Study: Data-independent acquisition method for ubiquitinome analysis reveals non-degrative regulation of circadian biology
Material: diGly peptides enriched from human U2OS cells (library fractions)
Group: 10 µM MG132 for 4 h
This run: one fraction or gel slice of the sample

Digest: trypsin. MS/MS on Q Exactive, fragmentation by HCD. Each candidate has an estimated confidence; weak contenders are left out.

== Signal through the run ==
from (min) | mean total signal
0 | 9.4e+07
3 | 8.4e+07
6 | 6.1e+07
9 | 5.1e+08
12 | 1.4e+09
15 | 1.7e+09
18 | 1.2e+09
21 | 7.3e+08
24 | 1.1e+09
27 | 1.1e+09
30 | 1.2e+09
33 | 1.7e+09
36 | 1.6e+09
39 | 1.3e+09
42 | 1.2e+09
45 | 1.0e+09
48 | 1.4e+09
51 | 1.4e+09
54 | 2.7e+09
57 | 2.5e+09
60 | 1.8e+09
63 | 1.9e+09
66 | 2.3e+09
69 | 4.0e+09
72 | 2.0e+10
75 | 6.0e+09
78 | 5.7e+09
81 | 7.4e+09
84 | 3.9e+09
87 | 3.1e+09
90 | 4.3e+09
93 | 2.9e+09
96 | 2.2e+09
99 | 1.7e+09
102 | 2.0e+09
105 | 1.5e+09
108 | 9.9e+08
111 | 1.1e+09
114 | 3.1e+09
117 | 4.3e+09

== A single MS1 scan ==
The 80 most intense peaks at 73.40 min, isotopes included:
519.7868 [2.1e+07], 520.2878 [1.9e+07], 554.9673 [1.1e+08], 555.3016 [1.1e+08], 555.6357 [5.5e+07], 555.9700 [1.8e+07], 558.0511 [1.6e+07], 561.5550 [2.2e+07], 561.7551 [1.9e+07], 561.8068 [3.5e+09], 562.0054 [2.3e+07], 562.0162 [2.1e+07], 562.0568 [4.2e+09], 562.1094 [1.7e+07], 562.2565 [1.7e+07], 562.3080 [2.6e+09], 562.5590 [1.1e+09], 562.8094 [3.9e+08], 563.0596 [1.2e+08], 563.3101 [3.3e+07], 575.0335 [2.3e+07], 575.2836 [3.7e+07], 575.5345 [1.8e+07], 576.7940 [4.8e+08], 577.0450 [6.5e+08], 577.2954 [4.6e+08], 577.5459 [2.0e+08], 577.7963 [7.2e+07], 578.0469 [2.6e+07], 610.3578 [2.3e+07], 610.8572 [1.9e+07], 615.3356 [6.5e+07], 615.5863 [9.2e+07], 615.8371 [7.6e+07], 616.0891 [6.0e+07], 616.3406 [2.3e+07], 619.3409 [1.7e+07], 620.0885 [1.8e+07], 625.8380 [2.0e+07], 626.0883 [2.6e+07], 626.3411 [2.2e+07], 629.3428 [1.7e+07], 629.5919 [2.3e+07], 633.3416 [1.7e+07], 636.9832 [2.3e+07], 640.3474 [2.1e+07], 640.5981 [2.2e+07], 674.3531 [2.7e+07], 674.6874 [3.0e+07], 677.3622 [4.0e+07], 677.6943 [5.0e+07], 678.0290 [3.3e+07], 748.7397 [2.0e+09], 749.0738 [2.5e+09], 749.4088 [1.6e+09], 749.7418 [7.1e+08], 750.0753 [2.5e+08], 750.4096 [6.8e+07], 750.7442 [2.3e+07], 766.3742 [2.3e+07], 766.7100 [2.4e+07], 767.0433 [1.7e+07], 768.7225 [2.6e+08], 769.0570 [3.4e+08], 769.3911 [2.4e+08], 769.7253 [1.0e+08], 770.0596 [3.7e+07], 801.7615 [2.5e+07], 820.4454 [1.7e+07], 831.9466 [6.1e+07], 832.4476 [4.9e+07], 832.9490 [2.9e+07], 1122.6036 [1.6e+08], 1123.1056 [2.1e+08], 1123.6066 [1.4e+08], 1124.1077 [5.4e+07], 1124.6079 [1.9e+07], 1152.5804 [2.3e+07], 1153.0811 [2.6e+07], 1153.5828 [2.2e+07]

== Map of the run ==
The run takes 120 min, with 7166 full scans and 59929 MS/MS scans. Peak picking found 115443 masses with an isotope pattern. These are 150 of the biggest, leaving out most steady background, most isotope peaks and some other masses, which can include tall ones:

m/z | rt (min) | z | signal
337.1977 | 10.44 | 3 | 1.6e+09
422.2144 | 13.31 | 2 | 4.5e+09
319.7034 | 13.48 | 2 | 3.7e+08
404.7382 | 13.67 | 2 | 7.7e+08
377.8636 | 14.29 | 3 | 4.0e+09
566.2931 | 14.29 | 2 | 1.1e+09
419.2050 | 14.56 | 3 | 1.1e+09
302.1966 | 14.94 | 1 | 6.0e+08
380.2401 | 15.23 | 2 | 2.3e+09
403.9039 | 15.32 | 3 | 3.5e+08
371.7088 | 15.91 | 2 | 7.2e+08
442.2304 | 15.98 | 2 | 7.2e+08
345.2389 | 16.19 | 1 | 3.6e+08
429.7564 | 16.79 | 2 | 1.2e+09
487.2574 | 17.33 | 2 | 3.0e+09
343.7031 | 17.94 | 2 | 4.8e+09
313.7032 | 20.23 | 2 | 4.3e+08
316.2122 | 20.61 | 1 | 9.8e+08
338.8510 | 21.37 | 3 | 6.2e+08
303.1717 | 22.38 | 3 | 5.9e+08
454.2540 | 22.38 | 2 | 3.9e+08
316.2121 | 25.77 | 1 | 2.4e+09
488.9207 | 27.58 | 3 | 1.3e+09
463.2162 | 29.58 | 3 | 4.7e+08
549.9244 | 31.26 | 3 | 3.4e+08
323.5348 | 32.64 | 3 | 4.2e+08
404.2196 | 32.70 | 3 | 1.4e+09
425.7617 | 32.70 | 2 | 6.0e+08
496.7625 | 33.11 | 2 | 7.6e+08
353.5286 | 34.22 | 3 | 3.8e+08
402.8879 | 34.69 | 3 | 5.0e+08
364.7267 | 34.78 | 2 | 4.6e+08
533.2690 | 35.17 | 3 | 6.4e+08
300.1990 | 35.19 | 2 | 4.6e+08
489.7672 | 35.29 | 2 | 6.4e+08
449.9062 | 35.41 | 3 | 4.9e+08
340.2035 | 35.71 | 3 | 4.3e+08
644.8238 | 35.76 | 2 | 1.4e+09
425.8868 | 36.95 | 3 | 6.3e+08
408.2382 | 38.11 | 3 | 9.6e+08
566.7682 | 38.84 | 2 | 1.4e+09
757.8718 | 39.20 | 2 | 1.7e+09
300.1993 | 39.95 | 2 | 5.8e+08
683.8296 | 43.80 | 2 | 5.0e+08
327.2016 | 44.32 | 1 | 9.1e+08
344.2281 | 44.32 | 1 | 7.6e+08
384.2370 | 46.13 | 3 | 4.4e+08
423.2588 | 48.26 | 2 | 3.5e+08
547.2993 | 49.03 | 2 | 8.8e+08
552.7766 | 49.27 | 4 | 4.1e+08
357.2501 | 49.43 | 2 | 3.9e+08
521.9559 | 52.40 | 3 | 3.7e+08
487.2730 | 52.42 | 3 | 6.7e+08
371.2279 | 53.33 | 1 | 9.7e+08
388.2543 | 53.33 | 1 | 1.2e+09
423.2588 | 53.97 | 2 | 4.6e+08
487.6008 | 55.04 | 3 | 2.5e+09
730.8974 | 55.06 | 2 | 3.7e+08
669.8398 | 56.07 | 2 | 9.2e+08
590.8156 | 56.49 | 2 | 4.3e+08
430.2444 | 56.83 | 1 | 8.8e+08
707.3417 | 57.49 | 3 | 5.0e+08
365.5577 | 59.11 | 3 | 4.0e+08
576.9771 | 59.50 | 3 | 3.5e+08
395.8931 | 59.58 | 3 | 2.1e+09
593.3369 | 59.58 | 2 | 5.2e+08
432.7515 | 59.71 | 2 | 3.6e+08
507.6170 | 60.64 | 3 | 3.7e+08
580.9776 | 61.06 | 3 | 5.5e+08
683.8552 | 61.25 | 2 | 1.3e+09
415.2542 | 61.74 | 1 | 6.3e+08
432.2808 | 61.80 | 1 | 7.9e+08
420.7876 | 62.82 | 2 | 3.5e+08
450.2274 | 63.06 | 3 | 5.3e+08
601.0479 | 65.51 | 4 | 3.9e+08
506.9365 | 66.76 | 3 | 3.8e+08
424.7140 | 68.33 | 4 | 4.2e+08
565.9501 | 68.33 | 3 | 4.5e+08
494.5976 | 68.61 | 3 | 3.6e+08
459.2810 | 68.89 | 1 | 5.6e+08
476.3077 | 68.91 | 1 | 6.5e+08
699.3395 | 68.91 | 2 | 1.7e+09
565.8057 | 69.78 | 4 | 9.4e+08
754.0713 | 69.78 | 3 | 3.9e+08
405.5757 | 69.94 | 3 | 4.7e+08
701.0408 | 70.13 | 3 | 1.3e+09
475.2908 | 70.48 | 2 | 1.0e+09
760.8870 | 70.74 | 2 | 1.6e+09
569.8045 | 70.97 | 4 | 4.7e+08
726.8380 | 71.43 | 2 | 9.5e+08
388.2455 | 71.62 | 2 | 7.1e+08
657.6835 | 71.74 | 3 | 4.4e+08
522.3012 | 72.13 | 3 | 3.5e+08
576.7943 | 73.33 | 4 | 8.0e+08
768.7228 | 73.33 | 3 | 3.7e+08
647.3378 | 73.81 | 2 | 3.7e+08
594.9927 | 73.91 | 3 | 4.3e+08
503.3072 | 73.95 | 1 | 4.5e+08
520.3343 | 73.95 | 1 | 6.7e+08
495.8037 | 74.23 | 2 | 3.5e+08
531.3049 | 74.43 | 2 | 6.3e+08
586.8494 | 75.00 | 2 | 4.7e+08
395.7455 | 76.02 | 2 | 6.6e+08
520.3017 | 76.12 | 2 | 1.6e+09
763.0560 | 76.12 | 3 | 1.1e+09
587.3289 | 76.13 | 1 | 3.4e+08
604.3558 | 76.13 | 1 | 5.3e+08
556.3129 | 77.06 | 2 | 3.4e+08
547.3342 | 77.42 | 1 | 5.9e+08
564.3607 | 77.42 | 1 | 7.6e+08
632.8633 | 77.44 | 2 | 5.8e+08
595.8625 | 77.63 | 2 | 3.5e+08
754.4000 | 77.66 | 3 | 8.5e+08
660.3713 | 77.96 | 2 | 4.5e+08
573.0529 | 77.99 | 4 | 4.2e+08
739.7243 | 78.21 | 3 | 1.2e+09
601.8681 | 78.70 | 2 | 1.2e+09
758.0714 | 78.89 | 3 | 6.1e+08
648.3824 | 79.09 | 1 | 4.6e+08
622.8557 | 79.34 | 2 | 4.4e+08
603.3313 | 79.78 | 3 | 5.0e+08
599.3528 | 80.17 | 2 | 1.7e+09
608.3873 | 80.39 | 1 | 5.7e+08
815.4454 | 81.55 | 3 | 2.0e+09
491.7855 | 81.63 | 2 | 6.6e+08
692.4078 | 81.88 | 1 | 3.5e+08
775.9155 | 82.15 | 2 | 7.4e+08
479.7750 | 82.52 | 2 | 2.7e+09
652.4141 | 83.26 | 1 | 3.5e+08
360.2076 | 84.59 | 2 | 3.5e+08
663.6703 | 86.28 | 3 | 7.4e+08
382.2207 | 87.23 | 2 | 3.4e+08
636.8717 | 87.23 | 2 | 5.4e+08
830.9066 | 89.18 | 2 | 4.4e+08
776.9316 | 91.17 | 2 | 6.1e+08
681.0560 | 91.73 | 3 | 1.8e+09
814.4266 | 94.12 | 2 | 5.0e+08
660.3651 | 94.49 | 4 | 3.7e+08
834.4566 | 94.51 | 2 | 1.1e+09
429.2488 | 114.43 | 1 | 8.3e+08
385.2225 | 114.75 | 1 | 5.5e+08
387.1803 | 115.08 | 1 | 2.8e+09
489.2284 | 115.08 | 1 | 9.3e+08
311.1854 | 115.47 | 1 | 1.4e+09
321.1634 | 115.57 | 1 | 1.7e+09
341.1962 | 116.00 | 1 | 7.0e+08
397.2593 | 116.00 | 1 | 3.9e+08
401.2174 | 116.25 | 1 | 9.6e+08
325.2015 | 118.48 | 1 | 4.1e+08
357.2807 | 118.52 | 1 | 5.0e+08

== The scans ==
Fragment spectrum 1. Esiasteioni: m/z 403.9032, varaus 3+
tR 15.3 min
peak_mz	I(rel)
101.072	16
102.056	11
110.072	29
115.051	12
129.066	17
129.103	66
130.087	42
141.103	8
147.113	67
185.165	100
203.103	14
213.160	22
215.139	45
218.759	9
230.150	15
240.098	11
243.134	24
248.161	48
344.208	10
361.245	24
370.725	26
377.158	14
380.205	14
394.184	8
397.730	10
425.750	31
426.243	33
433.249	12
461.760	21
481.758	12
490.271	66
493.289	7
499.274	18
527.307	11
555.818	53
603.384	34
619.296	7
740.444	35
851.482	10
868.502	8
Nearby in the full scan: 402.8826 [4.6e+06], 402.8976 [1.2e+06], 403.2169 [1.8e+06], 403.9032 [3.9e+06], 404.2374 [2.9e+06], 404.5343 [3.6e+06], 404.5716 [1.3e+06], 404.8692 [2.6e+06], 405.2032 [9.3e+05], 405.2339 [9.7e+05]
Ion assignments: {"imm. Q": 101.072, "imm. E": 102.056, "imm. H": 110.072, "y_1-H2O": 129.103, "y_1-NH3": 130.087, "y_1": 147.113, "a_2": 185.165, "b_2": 213.160, "int. LT": 215.139, "y_2-H2O": 230.150, "int. LE": 243.134, "y_2": 248.161, "y_3": 361.245, "y_5++": 370.725, "int. HK(gg)": 380.205, "y_6-H2O++": 425.750, "y_6-NH3++": 426.243, "y_7-H2O++": 490.271, "int. HK(gg)L": 493.289, "y_7++": 499.274, "y_8++": 555.818, "y_4": 603.384, "y_5": 740.444, "y_6-NH3": 851.482, "y_6": 868.502}
Best candidate: VLEQHK(gg)LTK (almost certain)
From: Radixin (RDX, P35241)

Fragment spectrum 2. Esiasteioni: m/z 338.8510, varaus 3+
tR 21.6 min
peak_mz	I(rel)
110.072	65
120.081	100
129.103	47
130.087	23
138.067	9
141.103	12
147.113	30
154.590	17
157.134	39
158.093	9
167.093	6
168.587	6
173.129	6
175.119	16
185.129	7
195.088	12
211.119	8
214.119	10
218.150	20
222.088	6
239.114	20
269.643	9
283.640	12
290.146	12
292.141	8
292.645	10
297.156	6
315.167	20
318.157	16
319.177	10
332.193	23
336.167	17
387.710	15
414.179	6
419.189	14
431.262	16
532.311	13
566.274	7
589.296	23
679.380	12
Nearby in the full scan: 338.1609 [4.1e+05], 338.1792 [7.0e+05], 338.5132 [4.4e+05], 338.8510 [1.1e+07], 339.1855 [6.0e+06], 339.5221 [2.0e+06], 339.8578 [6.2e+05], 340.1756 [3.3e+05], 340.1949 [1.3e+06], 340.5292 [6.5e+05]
Ion assignments: {"imm. H": 110.072, "imm. F": 120.081, "y_1-H2O": 129.103, "y_1-NH3": 130.087, "y_1": 147.113, "b_3++": 168.587, "int. TH-CO": 211.119, "int. VN": 214.119, "y_2": 218.150, "int. TH": 239.114, "b_5-H2O++": 283.640, "b_5++": 292.645, "y_3-NH3": 315.167, "b_3-H2O": 318.157, "y_3": 332.193, "b_3": 336.167, "y_4": 431.262, "y_5": 532.311, "b_5-H2O": 566.274, "y_6": 679.380}
Best candidate: PTHFTVNAK (almost certain)
From: Filamin-A (FLNA, P21333)

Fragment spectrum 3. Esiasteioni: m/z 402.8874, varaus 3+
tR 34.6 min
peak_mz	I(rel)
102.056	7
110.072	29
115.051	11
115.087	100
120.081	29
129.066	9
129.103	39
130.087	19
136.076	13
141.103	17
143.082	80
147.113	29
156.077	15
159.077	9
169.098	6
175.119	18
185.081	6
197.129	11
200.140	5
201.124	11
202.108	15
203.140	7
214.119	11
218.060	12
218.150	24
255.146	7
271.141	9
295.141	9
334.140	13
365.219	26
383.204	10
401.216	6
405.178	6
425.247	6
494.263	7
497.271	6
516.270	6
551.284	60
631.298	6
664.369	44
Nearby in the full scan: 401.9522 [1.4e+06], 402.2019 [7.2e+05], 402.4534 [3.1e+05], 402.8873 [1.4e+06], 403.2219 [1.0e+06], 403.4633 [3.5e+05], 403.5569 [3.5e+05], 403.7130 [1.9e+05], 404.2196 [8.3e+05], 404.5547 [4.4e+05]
Ion assignments: {"imm. E": 102.056, "a_2": 115.087, "imm. F": 120.081, "y_1-H2O": 129.103, "y_1-NH3": 130.087, "b_2": 143.082, "y_1": 147.113, "int. AS": 159.077, "y_2-H2O": 200.140, "y_2-NH3": 201.124, "b_3": 214.119, "y_2": 218.150, "int. GEF": 334.140, "y_3": 365.219, "int. ASK(gg)-H2O": 383.204, "int. ASK(gg)": 401.216, "int. GEFA": 405.178, "y_4": 494.263, "y_8++": 497.271, "y_5": 551.284, "y_6": 664.369}
Best candidate: AAASK(gg)LGEFAK (almost certain)
From: Serine/threonine-protein phosphatase 2A 65 kDa regulatory subunit A beta isoform (PPP2R1B, P30154) (or a close relative)

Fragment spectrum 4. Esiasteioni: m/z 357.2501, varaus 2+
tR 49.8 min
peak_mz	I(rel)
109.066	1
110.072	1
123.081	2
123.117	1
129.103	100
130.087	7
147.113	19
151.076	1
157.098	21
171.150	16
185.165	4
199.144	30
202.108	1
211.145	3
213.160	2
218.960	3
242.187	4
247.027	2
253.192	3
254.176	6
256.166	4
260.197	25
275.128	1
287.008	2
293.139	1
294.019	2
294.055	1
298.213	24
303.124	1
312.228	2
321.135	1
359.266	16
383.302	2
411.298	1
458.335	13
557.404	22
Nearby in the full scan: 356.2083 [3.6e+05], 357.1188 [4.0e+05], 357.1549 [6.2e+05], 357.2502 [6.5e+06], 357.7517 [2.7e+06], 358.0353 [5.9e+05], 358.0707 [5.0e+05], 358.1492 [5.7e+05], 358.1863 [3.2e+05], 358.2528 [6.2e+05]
Ion assignments: {"a_2": 129.103, "y_1-NH3": 130.087, "y_1": 147.113, "b_2": 157.098, "int. VV-CO": 171.150, "int. VI-CO": 185.165, "int. VV": 199.144, "int. VI": 213.160, "y_2-H2O": 242.187, "b_3": 256.166, "y_2": 260.197, "int. VVV": 298.213, "int. VVI": 312.228, "y_3": 359.266, "int. VVVI": 411.298, "y_4": 458.335, "y_5": 557.404}
Best candidate: GVVVVIK (highly likely)
From: Large ribosomal subunit protein eL28 (RPL28, P46779)

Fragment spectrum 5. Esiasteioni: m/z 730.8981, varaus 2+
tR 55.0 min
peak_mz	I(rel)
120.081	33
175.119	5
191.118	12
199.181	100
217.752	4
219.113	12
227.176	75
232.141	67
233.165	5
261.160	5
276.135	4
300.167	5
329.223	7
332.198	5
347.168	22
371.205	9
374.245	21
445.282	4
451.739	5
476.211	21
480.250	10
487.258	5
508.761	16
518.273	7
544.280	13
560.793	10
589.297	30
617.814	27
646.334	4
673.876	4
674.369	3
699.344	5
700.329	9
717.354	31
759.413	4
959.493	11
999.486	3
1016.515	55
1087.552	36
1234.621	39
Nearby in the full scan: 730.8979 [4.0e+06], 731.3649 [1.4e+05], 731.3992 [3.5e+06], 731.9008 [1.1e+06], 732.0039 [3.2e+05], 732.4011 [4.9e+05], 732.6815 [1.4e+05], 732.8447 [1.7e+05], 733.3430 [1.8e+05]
Ion assignments: {"imm. F": 120.081, "y_1": 175.119, "int. FA-CO": 191.118, "a_2": 199.181, "int. FA": 219.113, "b_2": 227.176, "y_2": 232.141, "int. IF-CO": 233.165, "int. IF": 261.160, "int. FAG": 276.135, "int. GK(gg)": 300.167, "int. IFA": 332.198, "y_3": 347.168, "int. K(gg)Q": 371.205, "b_3": 374.245, "b_4": 445.282, "y_4": 476.211, "y_7++": 480.250, "y_8++": 508.761, "int. FAGK(gg)": 518.273, "y_9++": 544.280, "y_5": 589.297, "y_10++": 617.814, "y_6-H2O": 699.344, "y_6-NH3": 700.329, "y_6": 717.354, "y_7": 959.493, "y_8-NH3": 999.486, "y_8": 1016.515, "y_9": 1087.552, "y_10": 1234.621}
Best candidate: LIFAGK(gg)QLEDGR (almost certain)
From: Polyubiquitin-C (UBC, P0CG48) (or a close relative)

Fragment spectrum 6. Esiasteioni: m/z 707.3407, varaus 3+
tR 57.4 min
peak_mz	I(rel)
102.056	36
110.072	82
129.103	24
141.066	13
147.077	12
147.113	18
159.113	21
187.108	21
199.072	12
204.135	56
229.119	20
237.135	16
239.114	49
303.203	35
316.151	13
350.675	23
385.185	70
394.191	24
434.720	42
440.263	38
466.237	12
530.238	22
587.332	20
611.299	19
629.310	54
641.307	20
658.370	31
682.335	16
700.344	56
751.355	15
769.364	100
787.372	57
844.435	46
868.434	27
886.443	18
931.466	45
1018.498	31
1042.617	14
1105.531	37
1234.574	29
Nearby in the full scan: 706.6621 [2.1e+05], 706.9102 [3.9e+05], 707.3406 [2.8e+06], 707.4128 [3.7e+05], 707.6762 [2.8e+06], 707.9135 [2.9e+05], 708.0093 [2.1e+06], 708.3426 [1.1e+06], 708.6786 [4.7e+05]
Ion assignments: {"imm. E": 102.056, "imm. H": 110.072, "y_1-H2O": 129.103, "y_1": 147.113, "y_2-NH3": 187.108, "y_2": 204.135, "int. VE": 229.119, "int. HV": 237.135, "b_2": 239.114, "y_3": 303.203, "int. SVE": 316.151, "b_7++": 350.675, "b_8-H2O++": 385.185, "b_8++": 394.191, "b_9-H2O++": 434.720, "y_4": 440.263, "y_9++": 466.237, "b_5": 530.238, "y_5": 587.332, "b_6-H2O": 611.299, "b_6": 629.310, "y_6": 658.370, "b_7-H2O": 682.335, "b_7": 700.344, "b_8-H2O": 769.364, "b_8": 787.372, "y_8": 844.435, "b_9-H2O": 868.434, "b_9": 886.443, "y_9": 931.466, "y_10": 1018.498, "y_11": 1105.531, "y_12": 1234.574}
Best candidate: HTFSGVASVESSSGEAFHVGK (almost certain)
From: Alpha-2-HS-glycoprotein (AHSG, P12763, Bos taurus), a common contaminant

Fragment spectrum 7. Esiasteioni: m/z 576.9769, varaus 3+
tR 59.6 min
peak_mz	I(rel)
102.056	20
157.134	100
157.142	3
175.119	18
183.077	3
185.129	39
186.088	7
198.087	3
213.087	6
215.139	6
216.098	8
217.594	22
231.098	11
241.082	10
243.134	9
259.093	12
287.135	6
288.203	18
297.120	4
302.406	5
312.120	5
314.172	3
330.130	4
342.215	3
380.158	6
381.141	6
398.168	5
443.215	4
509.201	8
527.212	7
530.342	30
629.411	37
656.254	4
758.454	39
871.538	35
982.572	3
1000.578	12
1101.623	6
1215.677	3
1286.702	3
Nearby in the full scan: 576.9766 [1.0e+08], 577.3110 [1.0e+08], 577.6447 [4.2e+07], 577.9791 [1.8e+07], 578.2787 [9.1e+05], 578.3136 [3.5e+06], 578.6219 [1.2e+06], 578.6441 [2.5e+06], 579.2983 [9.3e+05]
Ion assignments: {"imm. E": 102.056, "a_2": 157.134, "y_1": 175.119, "b_2": 185.129, "int. AN": 186.088, "int. NT-H2O": 198.087, "int. TE-H2O": 213.087, "int. LE-CO": 215.139, "int. NT": 216.098, "int. TE": 231.098, "int. EE-H2O": 241.082, "int. LE": 243.134, "int. EE": 259.093, "int. ANT": 287.135, "y_2": 288.203, "int. EEA-H2O": 312.120, "b_3": 314.172, "int. EEA": 330.130, "int. VK(gg)": 342.215, "b_4": 443.215, "y_3": 530.342, "y_4": 629.411, "y_5": 758.454, "y_6": 871.538, "y_7-H2O": 982.572, "y_7": 1000.578, "y_8": 1101.623, "y_9": 1215.677, "y_10": 1286.702}
Best candidate: ALEEANTELEVK(gg)IR (almost certain)
From: Keratin, type I cytoskeletal 17 (KRT17, Q04695) (or a close relative), a common contaminant

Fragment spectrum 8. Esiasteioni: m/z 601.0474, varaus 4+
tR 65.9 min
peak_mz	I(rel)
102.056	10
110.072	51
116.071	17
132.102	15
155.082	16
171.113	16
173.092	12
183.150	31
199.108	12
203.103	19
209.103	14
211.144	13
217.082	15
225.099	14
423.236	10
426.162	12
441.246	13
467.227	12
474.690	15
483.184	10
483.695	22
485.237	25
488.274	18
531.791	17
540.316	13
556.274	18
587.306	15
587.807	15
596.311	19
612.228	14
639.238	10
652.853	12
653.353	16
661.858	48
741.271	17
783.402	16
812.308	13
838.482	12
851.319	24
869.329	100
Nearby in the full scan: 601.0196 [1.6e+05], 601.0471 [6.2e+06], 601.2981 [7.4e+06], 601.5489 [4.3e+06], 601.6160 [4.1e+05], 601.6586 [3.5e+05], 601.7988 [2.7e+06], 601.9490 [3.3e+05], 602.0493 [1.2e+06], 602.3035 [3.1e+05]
Ion assignments: {"imm. E": 102.056, "imm. H": 110.072, "y_1": 132.102, "int. GP": 155.082, "int. PT-CO": 171.113, "int. PL-CO": 183.150, "int. PT": 199.108, "a_2": 203.103, "int. AH": 209.103, "int. PL": 211.144, "int. SE": 217.082, "int. HS": 225.099, "int. PTK(gg)-H2O": 423.236, "b_8-H2O++": 426.162, "int. PTK(gg)": 441.246, "y_4-H2O": 467.227, "b_9-H2O++": 474.690, "b_4": 483.184, "b_9++": 483.695, "y_4": 485.237, "int. PTK(gg)V": 540.316, "y_5": 556.274, "b_5": 612.228, "y_11-H2O++": 652.853, "y_11-H2O++ iso1": 653.353, "y_11++": 661.858, "b_6": 741.271, "y_7": 783.402, "b_7": 812.308, "b_8-H2O": 851.319, "b_8": 869.329}
Best candidate: TEDHEEAGPLPTK(gg)VNLAHSEI (almost certain)
From: Transmembrane protein 59 (TMEM59, Q9BXS4)

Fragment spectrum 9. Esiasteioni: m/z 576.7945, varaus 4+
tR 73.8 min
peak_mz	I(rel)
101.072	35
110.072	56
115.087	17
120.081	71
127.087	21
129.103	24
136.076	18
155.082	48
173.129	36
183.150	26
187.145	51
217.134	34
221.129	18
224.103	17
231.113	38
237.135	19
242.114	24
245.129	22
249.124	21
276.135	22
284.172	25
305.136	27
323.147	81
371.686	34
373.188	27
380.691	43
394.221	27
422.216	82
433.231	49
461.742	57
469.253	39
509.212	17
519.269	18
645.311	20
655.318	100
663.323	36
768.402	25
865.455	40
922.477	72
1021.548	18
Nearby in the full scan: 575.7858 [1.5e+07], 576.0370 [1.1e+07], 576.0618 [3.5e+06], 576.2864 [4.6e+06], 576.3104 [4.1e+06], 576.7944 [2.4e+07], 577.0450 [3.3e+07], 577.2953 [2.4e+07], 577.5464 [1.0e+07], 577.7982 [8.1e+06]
Ion assignments: {"imm. Q": 101.072, "imm. H": 110.072, "imm. F": 120.081, "int. PG-CO": 127.087, "y_1-H2O": 129.103, "int. PG": 155.082, "int. PF-CO": 217.134, "int. FT-CO": 221.129, "int. PGS-H2O": 224.103, "int. FT-H2O": 231.113, "int. HV": 237.135, "int. PGS": 242.114, "int. PF": 245.129, "int. FT": 249.124, "int. FQ": 276.135, "y_2": 284.172, "b_3-H2O": 305.136, "b_3": 323.147, "b_8-H2O++": 371.686, "int. PFQ": 373.188, "b_8++": 380.691, "y_4-H2O": 394.221, "b_4": 422.216, "y_9++": 433.231, "y_10++": 461.742, "y_5": 469.253, "b_5": 519.269, "b_7-H2O": 645.311, "y_7": 655.318, "b_7": 663.323, "y_8": 768.402, "y_9": 865.455, "y_10": 922.477, "y_11": 1021.548}
Best candidate: GQHVPGSPFQFTVGPLGEGGAHK (almost certain)
From: Filamin-C (FLNC, Q14315) (or a close relative)

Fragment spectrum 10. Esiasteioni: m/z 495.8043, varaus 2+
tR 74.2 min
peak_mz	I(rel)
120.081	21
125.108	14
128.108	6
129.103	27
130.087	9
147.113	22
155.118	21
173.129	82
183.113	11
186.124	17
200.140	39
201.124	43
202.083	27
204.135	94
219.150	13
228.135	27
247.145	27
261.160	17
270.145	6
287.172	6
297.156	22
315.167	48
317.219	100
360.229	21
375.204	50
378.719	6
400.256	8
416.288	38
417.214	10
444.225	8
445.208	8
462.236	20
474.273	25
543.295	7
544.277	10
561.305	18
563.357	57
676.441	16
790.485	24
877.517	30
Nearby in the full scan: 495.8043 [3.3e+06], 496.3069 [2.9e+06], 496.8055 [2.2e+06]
Ion assignments: {"imm. F": 120.081, "y_1-H2O": 129.103, "y_1-NH3": 130.087, "y_1": 147.113, "a_2": 173.129, "b_2-H2O": 183.113, "y_2-H2O": 186.124, "int. NI-CO": 200.140, "b_2": 201.124, "int. SN": 202.083, "y_2": 204.135, "int. FV-CO": 219.150, "int. NI": 228.135, "int. FV": 247.145, "int. IF": 261.160, "a_3": 287.172, "b_3-H2O": 297.156, "b_3": 315.167, "y_3": 317.219, "int. IFV": 360.229, "int. NIF": 375.204, "y_4": 416.288, "int. SNIF": 462.236, "int. NIFV": 474.273, "y_5": 563.357, "y_6": 676.441, "y_7": 790.485, "y_8": 877.517}
Best candidate: LSNIFVIGK (almost certain)
From: Small ribosomal subunit protein eS4, X isoform (RPS4X, P62701)

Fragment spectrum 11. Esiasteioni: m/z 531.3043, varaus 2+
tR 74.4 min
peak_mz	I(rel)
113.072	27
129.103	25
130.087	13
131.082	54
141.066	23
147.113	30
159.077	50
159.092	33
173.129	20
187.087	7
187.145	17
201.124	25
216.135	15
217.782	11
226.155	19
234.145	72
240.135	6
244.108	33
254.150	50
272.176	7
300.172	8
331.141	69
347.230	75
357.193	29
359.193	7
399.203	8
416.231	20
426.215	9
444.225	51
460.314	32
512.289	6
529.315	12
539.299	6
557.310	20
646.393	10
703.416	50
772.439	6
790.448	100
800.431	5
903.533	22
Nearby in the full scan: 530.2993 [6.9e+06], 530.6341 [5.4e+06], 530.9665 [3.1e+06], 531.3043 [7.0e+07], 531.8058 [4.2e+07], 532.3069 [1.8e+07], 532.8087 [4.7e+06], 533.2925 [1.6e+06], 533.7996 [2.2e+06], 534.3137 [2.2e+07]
Ion assignments: {"y_1-H2O": 129.103, "y_1-NH3": 130.087, "a_2": 131.082, "b_2-H2O": 141.066, "y_1": 147.113, "b_2": 159.077, "imm. W": 159.092, "int. LS-CO": 173.129, "int. LS": 201.124, "y_2-H2O": 216.135, "y_2": 234.145, "int. GW": 244.108, "b_3-H2O": 254.150, "int. WI-CO": 272.176, "int. WI": 300.172, "int. SGW": 331.141, "y_3": 347.230, "int. GWI": 357.193, "b_4": 359.193, "int. LSGW": 444.225, "y_4": 460.314, "y_5": 646.393, "y_6": 703.416, "y_7-H2O": 772.439, "y_7": 790.448, "y_8": 903.533}
Best candidate: GTLSGWILSK (almost certain)
From: Calnexin (CANX, P27824)

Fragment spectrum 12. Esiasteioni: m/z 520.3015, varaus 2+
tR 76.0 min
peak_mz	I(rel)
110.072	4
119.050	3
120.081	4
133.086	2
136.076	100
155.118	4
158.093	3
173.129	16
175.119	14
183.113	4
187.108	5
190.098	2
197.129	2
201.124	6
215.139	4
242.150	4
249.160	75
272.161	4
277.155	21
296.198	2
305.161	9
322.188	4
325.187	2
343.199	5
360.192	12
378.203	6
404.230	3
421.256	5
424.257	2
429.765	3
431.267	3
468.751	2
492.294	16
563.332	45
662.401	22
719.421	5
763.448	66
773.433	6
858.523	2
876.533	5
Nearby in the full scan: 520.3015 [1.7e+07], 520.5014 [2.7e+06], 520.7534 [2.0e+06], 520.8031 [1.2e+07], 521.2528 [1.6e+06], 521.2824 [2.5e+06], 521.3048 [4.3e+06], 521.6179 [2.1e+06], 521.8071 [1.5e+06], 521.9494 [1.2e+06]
Ion assignments: {"imm. F": 120.081, "imm. Y": 136.076, "y_1-NH3": 158.093, "int. TV-CO": 173.129, "y_1": 175.119, "int. TV-H2O": 183.113, "int. LT-H2O": 197.129, "int. TV": 201.124, "int. LT": 215.139, "int. VAA": 242.150, "a_2": 249.160, "int. TVA": 272.161, "b_2": 277.155, "y_2-NH3": 305.161, "y_2": 322.188, "int. TVAA": 343.199, "b_3-H2O": 360.192, "b_3": 378.203, "y_3-NH3": 404.230, "y_3": 421.256, "y_8-H2O++": 429.765, "y_4": 492.294, "y_5": 563.332, "y_6": 662.401, "y_7": 763.448, "y_8-H2O": 858.523, "y_8": 876.533}
Best candidate: YLTVAAVFR (almost certain)
From: Tubulin beta chain (TUBB, P07437) (or a close relative)

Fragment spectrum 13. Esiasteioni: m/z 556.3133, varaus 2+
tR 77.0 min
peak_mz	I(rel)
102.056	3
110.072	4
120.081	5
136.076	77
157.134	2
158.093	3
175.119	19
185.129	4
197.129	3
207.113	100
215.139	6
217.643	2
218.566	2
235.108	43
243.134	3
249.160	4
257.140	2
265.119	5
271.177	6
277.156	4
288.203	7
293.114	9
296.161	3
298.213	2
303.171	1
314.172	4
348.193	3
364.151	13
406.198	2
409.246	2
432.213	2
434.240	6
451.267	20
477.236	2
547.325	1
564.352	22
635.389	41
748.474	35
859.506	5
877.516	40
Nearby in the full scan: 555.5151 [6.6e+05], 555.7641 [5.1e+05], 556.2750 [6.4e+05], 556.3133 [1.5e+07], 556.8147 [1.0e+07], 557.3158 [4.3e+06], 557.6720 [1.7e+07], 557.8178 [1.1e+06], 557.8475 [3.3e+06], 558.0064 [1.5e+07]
Ion assignments: {"imm. E": 102.056, "imm. Y": 136.076, "int. LA-CO": 157.134, "y_1-NH3": 158.093, "y_1": 175.119, "int. LA": 185.129, "a_2": 207.113, "int. EL-CO": 215.139, "b_2": 235.108, "int. EL": 243.134, "int. LY-CO": 249.160, "int. YE-CO": 265.119, "y_2-NH3": 271.177, "int. LY": 277.156, "y_2": 288.203, "int. YE": 293.114, "int. ELA-H2O": 296.161, "int. LAL": 298.213, "int. ELA": 314.172, "int. ALY": 348.193, "b_3": 364.151, "int. YEL": 406.198, "y_3-NH3": 434.240, "y_3": 451.267, "b_4": 477.236, "y_4-NH3": 547.325, "y_4": 564.352, "y_5": 635.389, "y_6": 748.474, "y_7-H2O": 859.506, "y_7": 877.516}
Best candidate: AYELALYLR (almost certain)
From: Isoform IIb of Profilin-2 (PFN2, P35080-2)

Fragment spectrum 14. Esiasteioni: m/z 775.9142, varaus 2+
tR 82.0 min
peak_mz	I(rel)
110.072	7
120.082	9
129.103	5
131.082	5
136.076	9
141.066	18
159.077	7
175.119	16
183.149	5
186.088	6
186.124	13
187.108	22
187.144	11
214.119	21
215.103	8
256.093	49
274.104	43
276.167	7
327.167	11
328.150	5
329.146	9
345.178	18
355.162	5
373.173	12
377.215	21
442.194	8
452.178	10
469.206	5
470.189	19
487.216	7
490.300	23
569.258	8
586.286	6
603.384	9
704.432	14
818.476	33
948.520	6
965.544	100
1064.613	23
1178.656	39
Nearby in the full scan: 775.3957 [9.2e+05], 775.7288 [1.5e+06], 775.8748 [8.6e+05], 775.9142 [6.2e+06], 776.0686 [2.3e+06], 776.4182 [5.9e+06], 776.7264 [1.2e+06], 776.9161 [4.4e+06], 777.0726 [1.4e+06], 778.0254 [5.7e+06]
Ion assignments: {"imm. F": 120.082, "a_2": 131.082, "b_2-H2O": 141.066, "b_2": 159.077, "y_1": 175.119, "int. VN-CO": 186.124, "int. DV-CO": 187.108, "int. VN": 214.119, "int. DV": 215.103, "b_3-H2O": 256.093, "b_3": 274.104, "y_2": 276.167, "int. DVN": 329.146, "a_4": 345.178, "b_4-H2O": 355.162, "b_4": 373.173, "y_3": 377.215, "b_5-H2O": 469.206, "b_5-NH3": 470.189, "b_5": 487.216, "y_4": 490.300, "b_6-NH3": 569.258, "b_6": 586.286, "y_5": 603.384, "y_6": 704.432, "y_7": 818.476, "y_8-NH3": 948.520, "y_8": 965.544, "y_9": 1064.613, "y_10": 1178.656}
Best candidate: GTDVNVFNTILTTR (almost certain)
From: Annexin A1 (ANXA1, P04083)

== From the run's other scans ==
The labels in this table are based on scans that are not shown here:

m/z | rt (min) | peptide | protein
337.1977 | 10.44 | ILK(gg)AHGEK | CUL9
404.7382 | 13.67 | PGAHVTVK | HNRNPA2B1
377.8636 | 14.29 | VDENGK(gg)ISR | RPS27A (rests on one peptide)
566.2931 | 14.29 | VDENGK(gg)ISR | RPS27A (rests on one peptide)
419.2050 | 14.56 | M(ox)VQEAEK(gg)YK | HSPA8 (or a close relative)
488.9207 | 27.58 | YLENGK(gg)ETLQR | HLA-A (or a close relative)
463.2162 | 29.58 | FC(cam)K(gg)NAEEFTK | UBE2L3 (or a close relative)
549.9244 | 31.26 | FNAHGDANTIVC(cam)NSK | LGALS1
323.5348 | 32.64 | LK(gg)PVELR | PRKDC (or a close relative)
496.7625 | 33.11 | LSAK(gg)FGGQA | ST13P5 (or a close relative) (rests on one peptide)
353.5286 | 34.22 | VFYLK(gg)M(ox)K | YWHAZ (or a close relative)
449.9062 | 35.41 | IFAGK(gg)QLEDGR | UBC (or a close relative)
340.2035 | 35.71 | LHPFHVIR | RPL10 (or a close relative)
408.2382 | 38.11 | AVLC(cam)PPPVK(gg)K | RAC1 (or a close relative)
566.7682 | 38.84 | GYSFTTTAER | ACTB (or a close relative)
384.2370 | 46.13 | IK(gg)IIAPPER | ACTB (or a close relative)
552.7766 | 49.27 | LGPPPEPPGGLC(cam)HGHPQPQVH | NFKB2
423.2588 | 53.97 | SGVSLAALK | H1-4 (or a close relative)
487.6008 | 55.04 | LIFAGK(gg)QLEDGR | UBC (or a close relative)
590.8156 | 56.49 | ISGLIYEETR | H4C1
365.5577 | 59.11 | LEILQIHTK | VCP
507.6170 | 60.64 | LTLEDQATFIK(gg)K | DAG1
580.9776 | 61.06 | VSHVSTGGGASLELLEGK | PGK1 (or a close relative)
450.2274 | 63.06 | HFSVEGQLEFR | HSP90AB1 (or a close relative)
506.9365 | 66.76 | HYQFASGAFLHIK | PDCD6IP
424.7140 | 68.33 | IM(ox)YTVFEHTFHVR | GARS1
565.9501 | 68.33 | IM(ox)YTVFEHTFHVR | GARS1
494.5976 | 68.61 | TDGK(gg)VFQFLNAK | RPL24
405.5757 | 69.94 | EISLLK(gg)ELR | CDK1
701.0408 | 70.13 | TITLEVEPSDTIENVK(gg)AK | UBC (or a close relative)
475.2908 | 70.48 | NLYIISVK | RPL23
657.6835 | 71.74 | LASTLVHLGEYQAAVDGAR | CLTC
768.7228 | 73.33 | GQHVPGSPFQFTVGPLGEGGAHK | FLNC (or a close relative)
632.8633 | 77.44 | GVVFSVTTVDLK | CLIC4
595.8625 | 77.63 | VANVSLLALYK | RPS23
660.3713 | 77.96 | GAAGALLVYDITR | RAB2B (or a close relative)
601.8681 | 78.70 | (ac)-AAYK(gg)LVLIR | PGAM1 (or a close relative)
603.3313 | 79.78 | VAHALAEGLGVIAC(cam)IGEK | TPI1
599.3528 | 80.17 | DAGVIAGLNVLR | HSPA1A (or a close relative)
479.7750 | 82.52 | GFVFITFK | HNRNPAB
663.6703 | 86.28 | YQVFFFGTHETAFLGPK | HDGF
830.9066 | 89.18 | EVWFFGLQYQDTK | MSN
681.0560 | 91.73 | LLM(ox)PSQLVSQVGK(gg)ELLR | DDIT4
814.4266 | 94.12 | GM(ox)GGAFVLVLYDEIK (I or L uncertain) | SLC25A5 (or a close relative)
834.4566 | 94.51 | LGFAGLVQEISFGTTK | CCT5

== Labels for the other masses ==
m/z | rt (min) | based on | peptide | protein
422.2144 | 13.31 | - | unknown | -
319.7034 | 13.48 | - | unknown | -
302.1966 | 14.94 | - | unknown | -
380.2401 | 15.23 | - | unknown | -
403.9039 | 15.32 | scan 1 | VLEQHK(gg)LTK | RDX
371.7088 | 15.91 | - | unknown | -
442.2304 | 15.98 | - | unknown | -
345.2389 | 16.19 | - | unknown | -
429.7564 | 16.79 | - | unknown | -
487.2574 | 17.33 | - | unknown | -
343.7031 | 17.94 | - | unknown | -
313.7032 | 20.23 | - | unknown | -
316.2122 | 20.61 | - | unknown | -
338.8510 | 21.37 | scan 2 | PTHFTVNAK | FLNA
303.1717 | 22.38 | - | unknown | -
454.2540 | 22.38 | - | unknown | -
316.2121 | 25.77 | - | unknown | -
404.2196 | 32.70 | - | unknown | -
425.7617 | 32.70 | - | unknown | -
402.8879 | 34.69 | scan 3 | AAASK(gg)LGEFAK | PPP2R1B (or a close relative)
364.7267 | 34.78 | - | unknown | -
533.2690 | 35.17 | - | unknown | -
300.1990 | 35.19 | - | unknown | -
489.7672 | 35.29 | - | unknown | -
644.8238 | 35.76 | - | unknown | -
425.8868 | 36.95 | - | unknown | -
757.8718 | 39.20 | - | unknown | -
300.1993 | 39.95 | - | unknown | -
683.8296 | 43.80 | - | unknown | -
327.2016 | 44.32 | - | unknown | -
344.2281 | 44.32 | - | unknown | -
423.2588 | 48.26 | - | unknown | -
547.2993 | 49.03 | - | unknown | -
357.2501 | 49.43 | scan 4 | GVVVVIK | RPL28
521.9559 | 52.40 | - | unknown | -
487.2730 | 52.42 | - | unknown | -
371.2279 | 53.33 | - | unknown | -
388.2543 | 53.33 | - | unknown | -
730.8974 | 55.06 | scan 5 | LIFAGK(gg)QLEDGR | UBC (or a close relative)
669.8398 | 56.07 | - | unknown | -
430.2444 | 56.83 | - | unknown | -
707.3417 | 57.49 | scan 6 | HTFSGVASVESSSGEAFHVGK | AHSG of Bos taurus, a contaminant
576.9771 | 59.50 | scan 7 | ALEEANTELEVK(gg)IR | KRT17 (or a close relative), a contaminant
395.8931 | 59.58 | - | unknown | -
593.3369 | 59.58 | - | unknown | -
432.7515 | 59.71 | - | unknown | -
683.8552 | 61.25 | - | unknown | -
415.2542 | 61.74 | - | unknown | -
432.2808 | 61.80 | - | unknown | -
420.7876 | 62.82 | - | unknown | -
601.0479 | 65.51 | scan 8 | TEDHEEAGPLPTK(gg)VNLAHSEI | TMEM59
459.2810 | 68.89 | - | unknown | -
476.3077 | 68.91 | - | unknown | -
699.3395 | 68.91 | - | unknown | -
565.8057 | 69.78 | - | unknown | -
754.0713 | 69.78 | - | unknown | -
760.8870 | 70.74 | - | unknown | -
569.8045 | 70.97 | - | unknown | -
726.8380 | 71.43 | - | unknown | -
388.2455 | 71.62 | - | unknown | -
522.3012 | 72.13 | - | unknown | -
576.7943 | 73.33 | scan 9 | GQHVPGSPFQFTVGPLGEGGAHK | FLNC (or a close relative)
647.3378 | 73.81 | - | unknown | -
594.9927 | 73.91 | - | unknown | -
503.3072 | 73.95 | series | probably an ethoxylated polymer, one of a series 44.026 Da apart in neutral mass | -
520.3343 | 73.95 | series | probably an ethoxylated polymer, one of a series 44.026 Da apart in neutral mass | -
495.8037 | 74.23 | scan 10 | LSNIFVIGK | RPS4X
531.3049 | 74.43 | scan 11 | GTLSGWILSK | CANX
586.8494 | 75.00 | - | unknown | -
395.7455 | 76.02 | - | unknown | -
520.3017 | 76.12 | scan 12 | YLTVAAVFR | TUBB (or a close relative)
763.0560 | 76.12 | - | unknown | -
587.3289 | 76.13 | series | probably an ethoxylated polymer, one of a series 44.026 Da apart in neutral mass | -
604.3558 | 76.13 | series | probably an ethoxylated polymer, one of a series 44.026 Da apart in neutral mass | -
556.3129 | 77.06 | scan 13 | AYELALYLR | PFN2
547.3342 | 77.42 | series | probably an ethoxylated polymer, one of a series 44.026 Da apart in neutral mass | -
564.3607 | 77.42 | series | probably an ethoxylated polymer, one of a series 44.026 Da apart in neutral mass | -
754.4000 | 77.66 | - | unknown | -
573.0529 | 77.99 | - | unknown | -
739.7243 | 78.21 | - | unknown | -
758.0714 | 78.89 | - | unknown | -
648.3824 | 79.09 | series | probably an ethoxylated polymer, one of a series 44.026 Da apart in neutral mass | -
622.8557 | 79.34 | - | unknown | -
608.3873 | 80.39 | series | probably an ethoxylated polymer, one of a series 44.026 Da apart in neutral mass | -
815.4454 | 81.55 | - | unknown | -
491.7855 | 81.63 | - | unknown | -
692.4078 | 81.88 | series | probably an ethoxylated polymer, one of a series 44.026 Da apart in neutral mass | -
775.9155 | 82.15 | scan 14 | GTDVNVFNTILTTR | ANXA1
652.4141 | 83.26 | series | probably an ethoxylated polymer, one of a series 44.026 Da apart in neutral mass | -
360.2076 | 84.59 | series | probably an ethoxylated polymer, one of a series 44.026 Da apart in neutral mass | -
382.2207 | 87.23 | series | probably an ethoxylated polymer, one of a series 44.026 Da apart in neutral mass | -
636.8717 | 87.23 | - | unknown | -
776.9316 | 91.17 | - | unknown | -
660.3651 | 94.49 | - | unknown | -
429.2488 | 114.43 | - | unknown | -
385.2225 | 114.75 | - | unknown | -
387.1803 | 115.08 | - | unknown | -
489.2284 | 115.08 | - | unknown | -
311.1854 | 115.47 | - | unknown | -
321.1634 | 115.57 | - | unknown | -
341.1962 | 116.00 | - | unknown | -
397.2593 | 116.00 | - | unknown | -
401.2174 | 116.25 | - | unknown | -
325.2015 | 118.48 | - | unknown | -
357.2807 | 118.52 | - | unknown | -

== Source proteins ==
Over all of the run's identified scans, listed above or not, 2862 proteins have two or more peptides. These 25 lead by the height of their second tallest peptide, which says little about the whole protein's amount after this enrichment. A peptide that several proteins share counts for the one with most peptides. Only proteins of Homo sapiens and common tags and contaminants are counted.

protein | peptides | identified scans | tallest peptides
Polyubiquitin-C (UBC, P0CG48) (or a close relative) | 37 | 373 | 3.7e+09 2.5e+09 1.3e+09
Actin, cytoplasmic 1 (ACTB, P60709) | 30 | 89 | 1.4e+09 4.4e+08 7.8e+07
DNA-dependent protein kinase catalytic subunit (PRKDC, P78527) | 68 | 93 | 4.2e+08 3.2e+08 1.0e+08
Phosphatidylinositol transfer protein beta isoform (PITPNB, P48739) | 7 | 11 | 3.2e+08 3.2e+08 1.1e+07
Clathrin heavy chain 1 (CLTC, Q00610) | 27 | 68 | 4.4e+08 2.9e+08 1.4e+08
Filamin-A (FLNA, P21333) | 29 | 53 | 6.2e+08 2.9e+08 1.1e+08
Glutamine--tRNA ligase (QARS1, P47897) | 17 | 24 | 3.3e+08 2.5e+08 6.0e+07
Heat shock 70 kDa protein 1A (HSPA1A, P0DMV8) | 16 | 33 | 1.7e+09 2.4e+08 4.8e+07
Annexin A2 (ANXA2, P07355) | 27 | 43 | 2.6e+08 2.3e+08 2.1e+08
Tubulin beta chain (TUBB, P07437) | 20 | 37 | 1.6e+09 2.3e+08 1.8e+08
Elongation factor 1-alpha 1 (EEF1A1, P68104) (or a close relative) | 24 | 181 | 4.3e+08 2.2e+08 2.6e+07
DNA damage-inducible transcript 4 protein (DDIT4, Q9NX09) | 8 | 54 | 1.8e+09 2.0e+08 1.2e+08
Alpha-enolase (ENO1, P06733) | 14 | 71 | 1.9e+08 1.6e+08 3.5e+07
Histone H1.4 (H1-4, P10412) | 5 | 8 | 4.6e+08 1.6e+08 9.0e+06
Heterogeneous nuclear ribonucleoprotein D-like (HNRNPDL, O14979) | 4 | 4 | 2.4e+08 1.6e+08 1.3e+06
Probable ATP-dependent RNA helicase DDX5 (DDX5, P17844) | 11 | 25 | 1.4e+08 1.3e+08 1.7e+07
Eukaryotic translation initiation factor 3 subunit B (EIF3B, P55884) | 14 | 23 | 3.0e+08 1.3e+08 3.7e+07
HLA class I histocompatibility antigen, A alpha chain (HLA-A, P04439) | 6 | 17 | 1.3e+09 1.3e+08 6.1e+06
Alpha-2-HS-glycoprotein (AHSG, P12763, Bos taurus), a common contaminant | 9 | 52 | 5.0e+08 1.2e+08 3.9e+06
Transitional endoplasmic reticulum ATPase (VCP, P55072) | 17 | 40 | 4.0e+08 1.2e+08 5.8e+07
Small ribosomal subunit protein eS4, X isoform (RPS4X, P62701) | 8 | 34 | 3.5e+08 1.2e+08 2.7e+07
Fructose-bisphosphate aldolase A (ALDOA, P04075) | 13 | 27 | 1.7e+08 1.2e+08 4.0e+07
Ubiquitin-conjugating enzyme E2 L3 (UBE2L3, P68036) | 9 | 23 | 4.7e+08 1.2e+08 3.5e+07
tRNA (34-2'-O)-methyltransferase regulator WDR6 (WDR6, Q9NNW5) | 6 | 10 | 1.3e+08 1.2e+08 7.4e+07
Large ribosomal subunit protein eL20 (RPL18A, Q02543) | 4 | 8 | 2.5e+08 1.2e+08 8.1e+06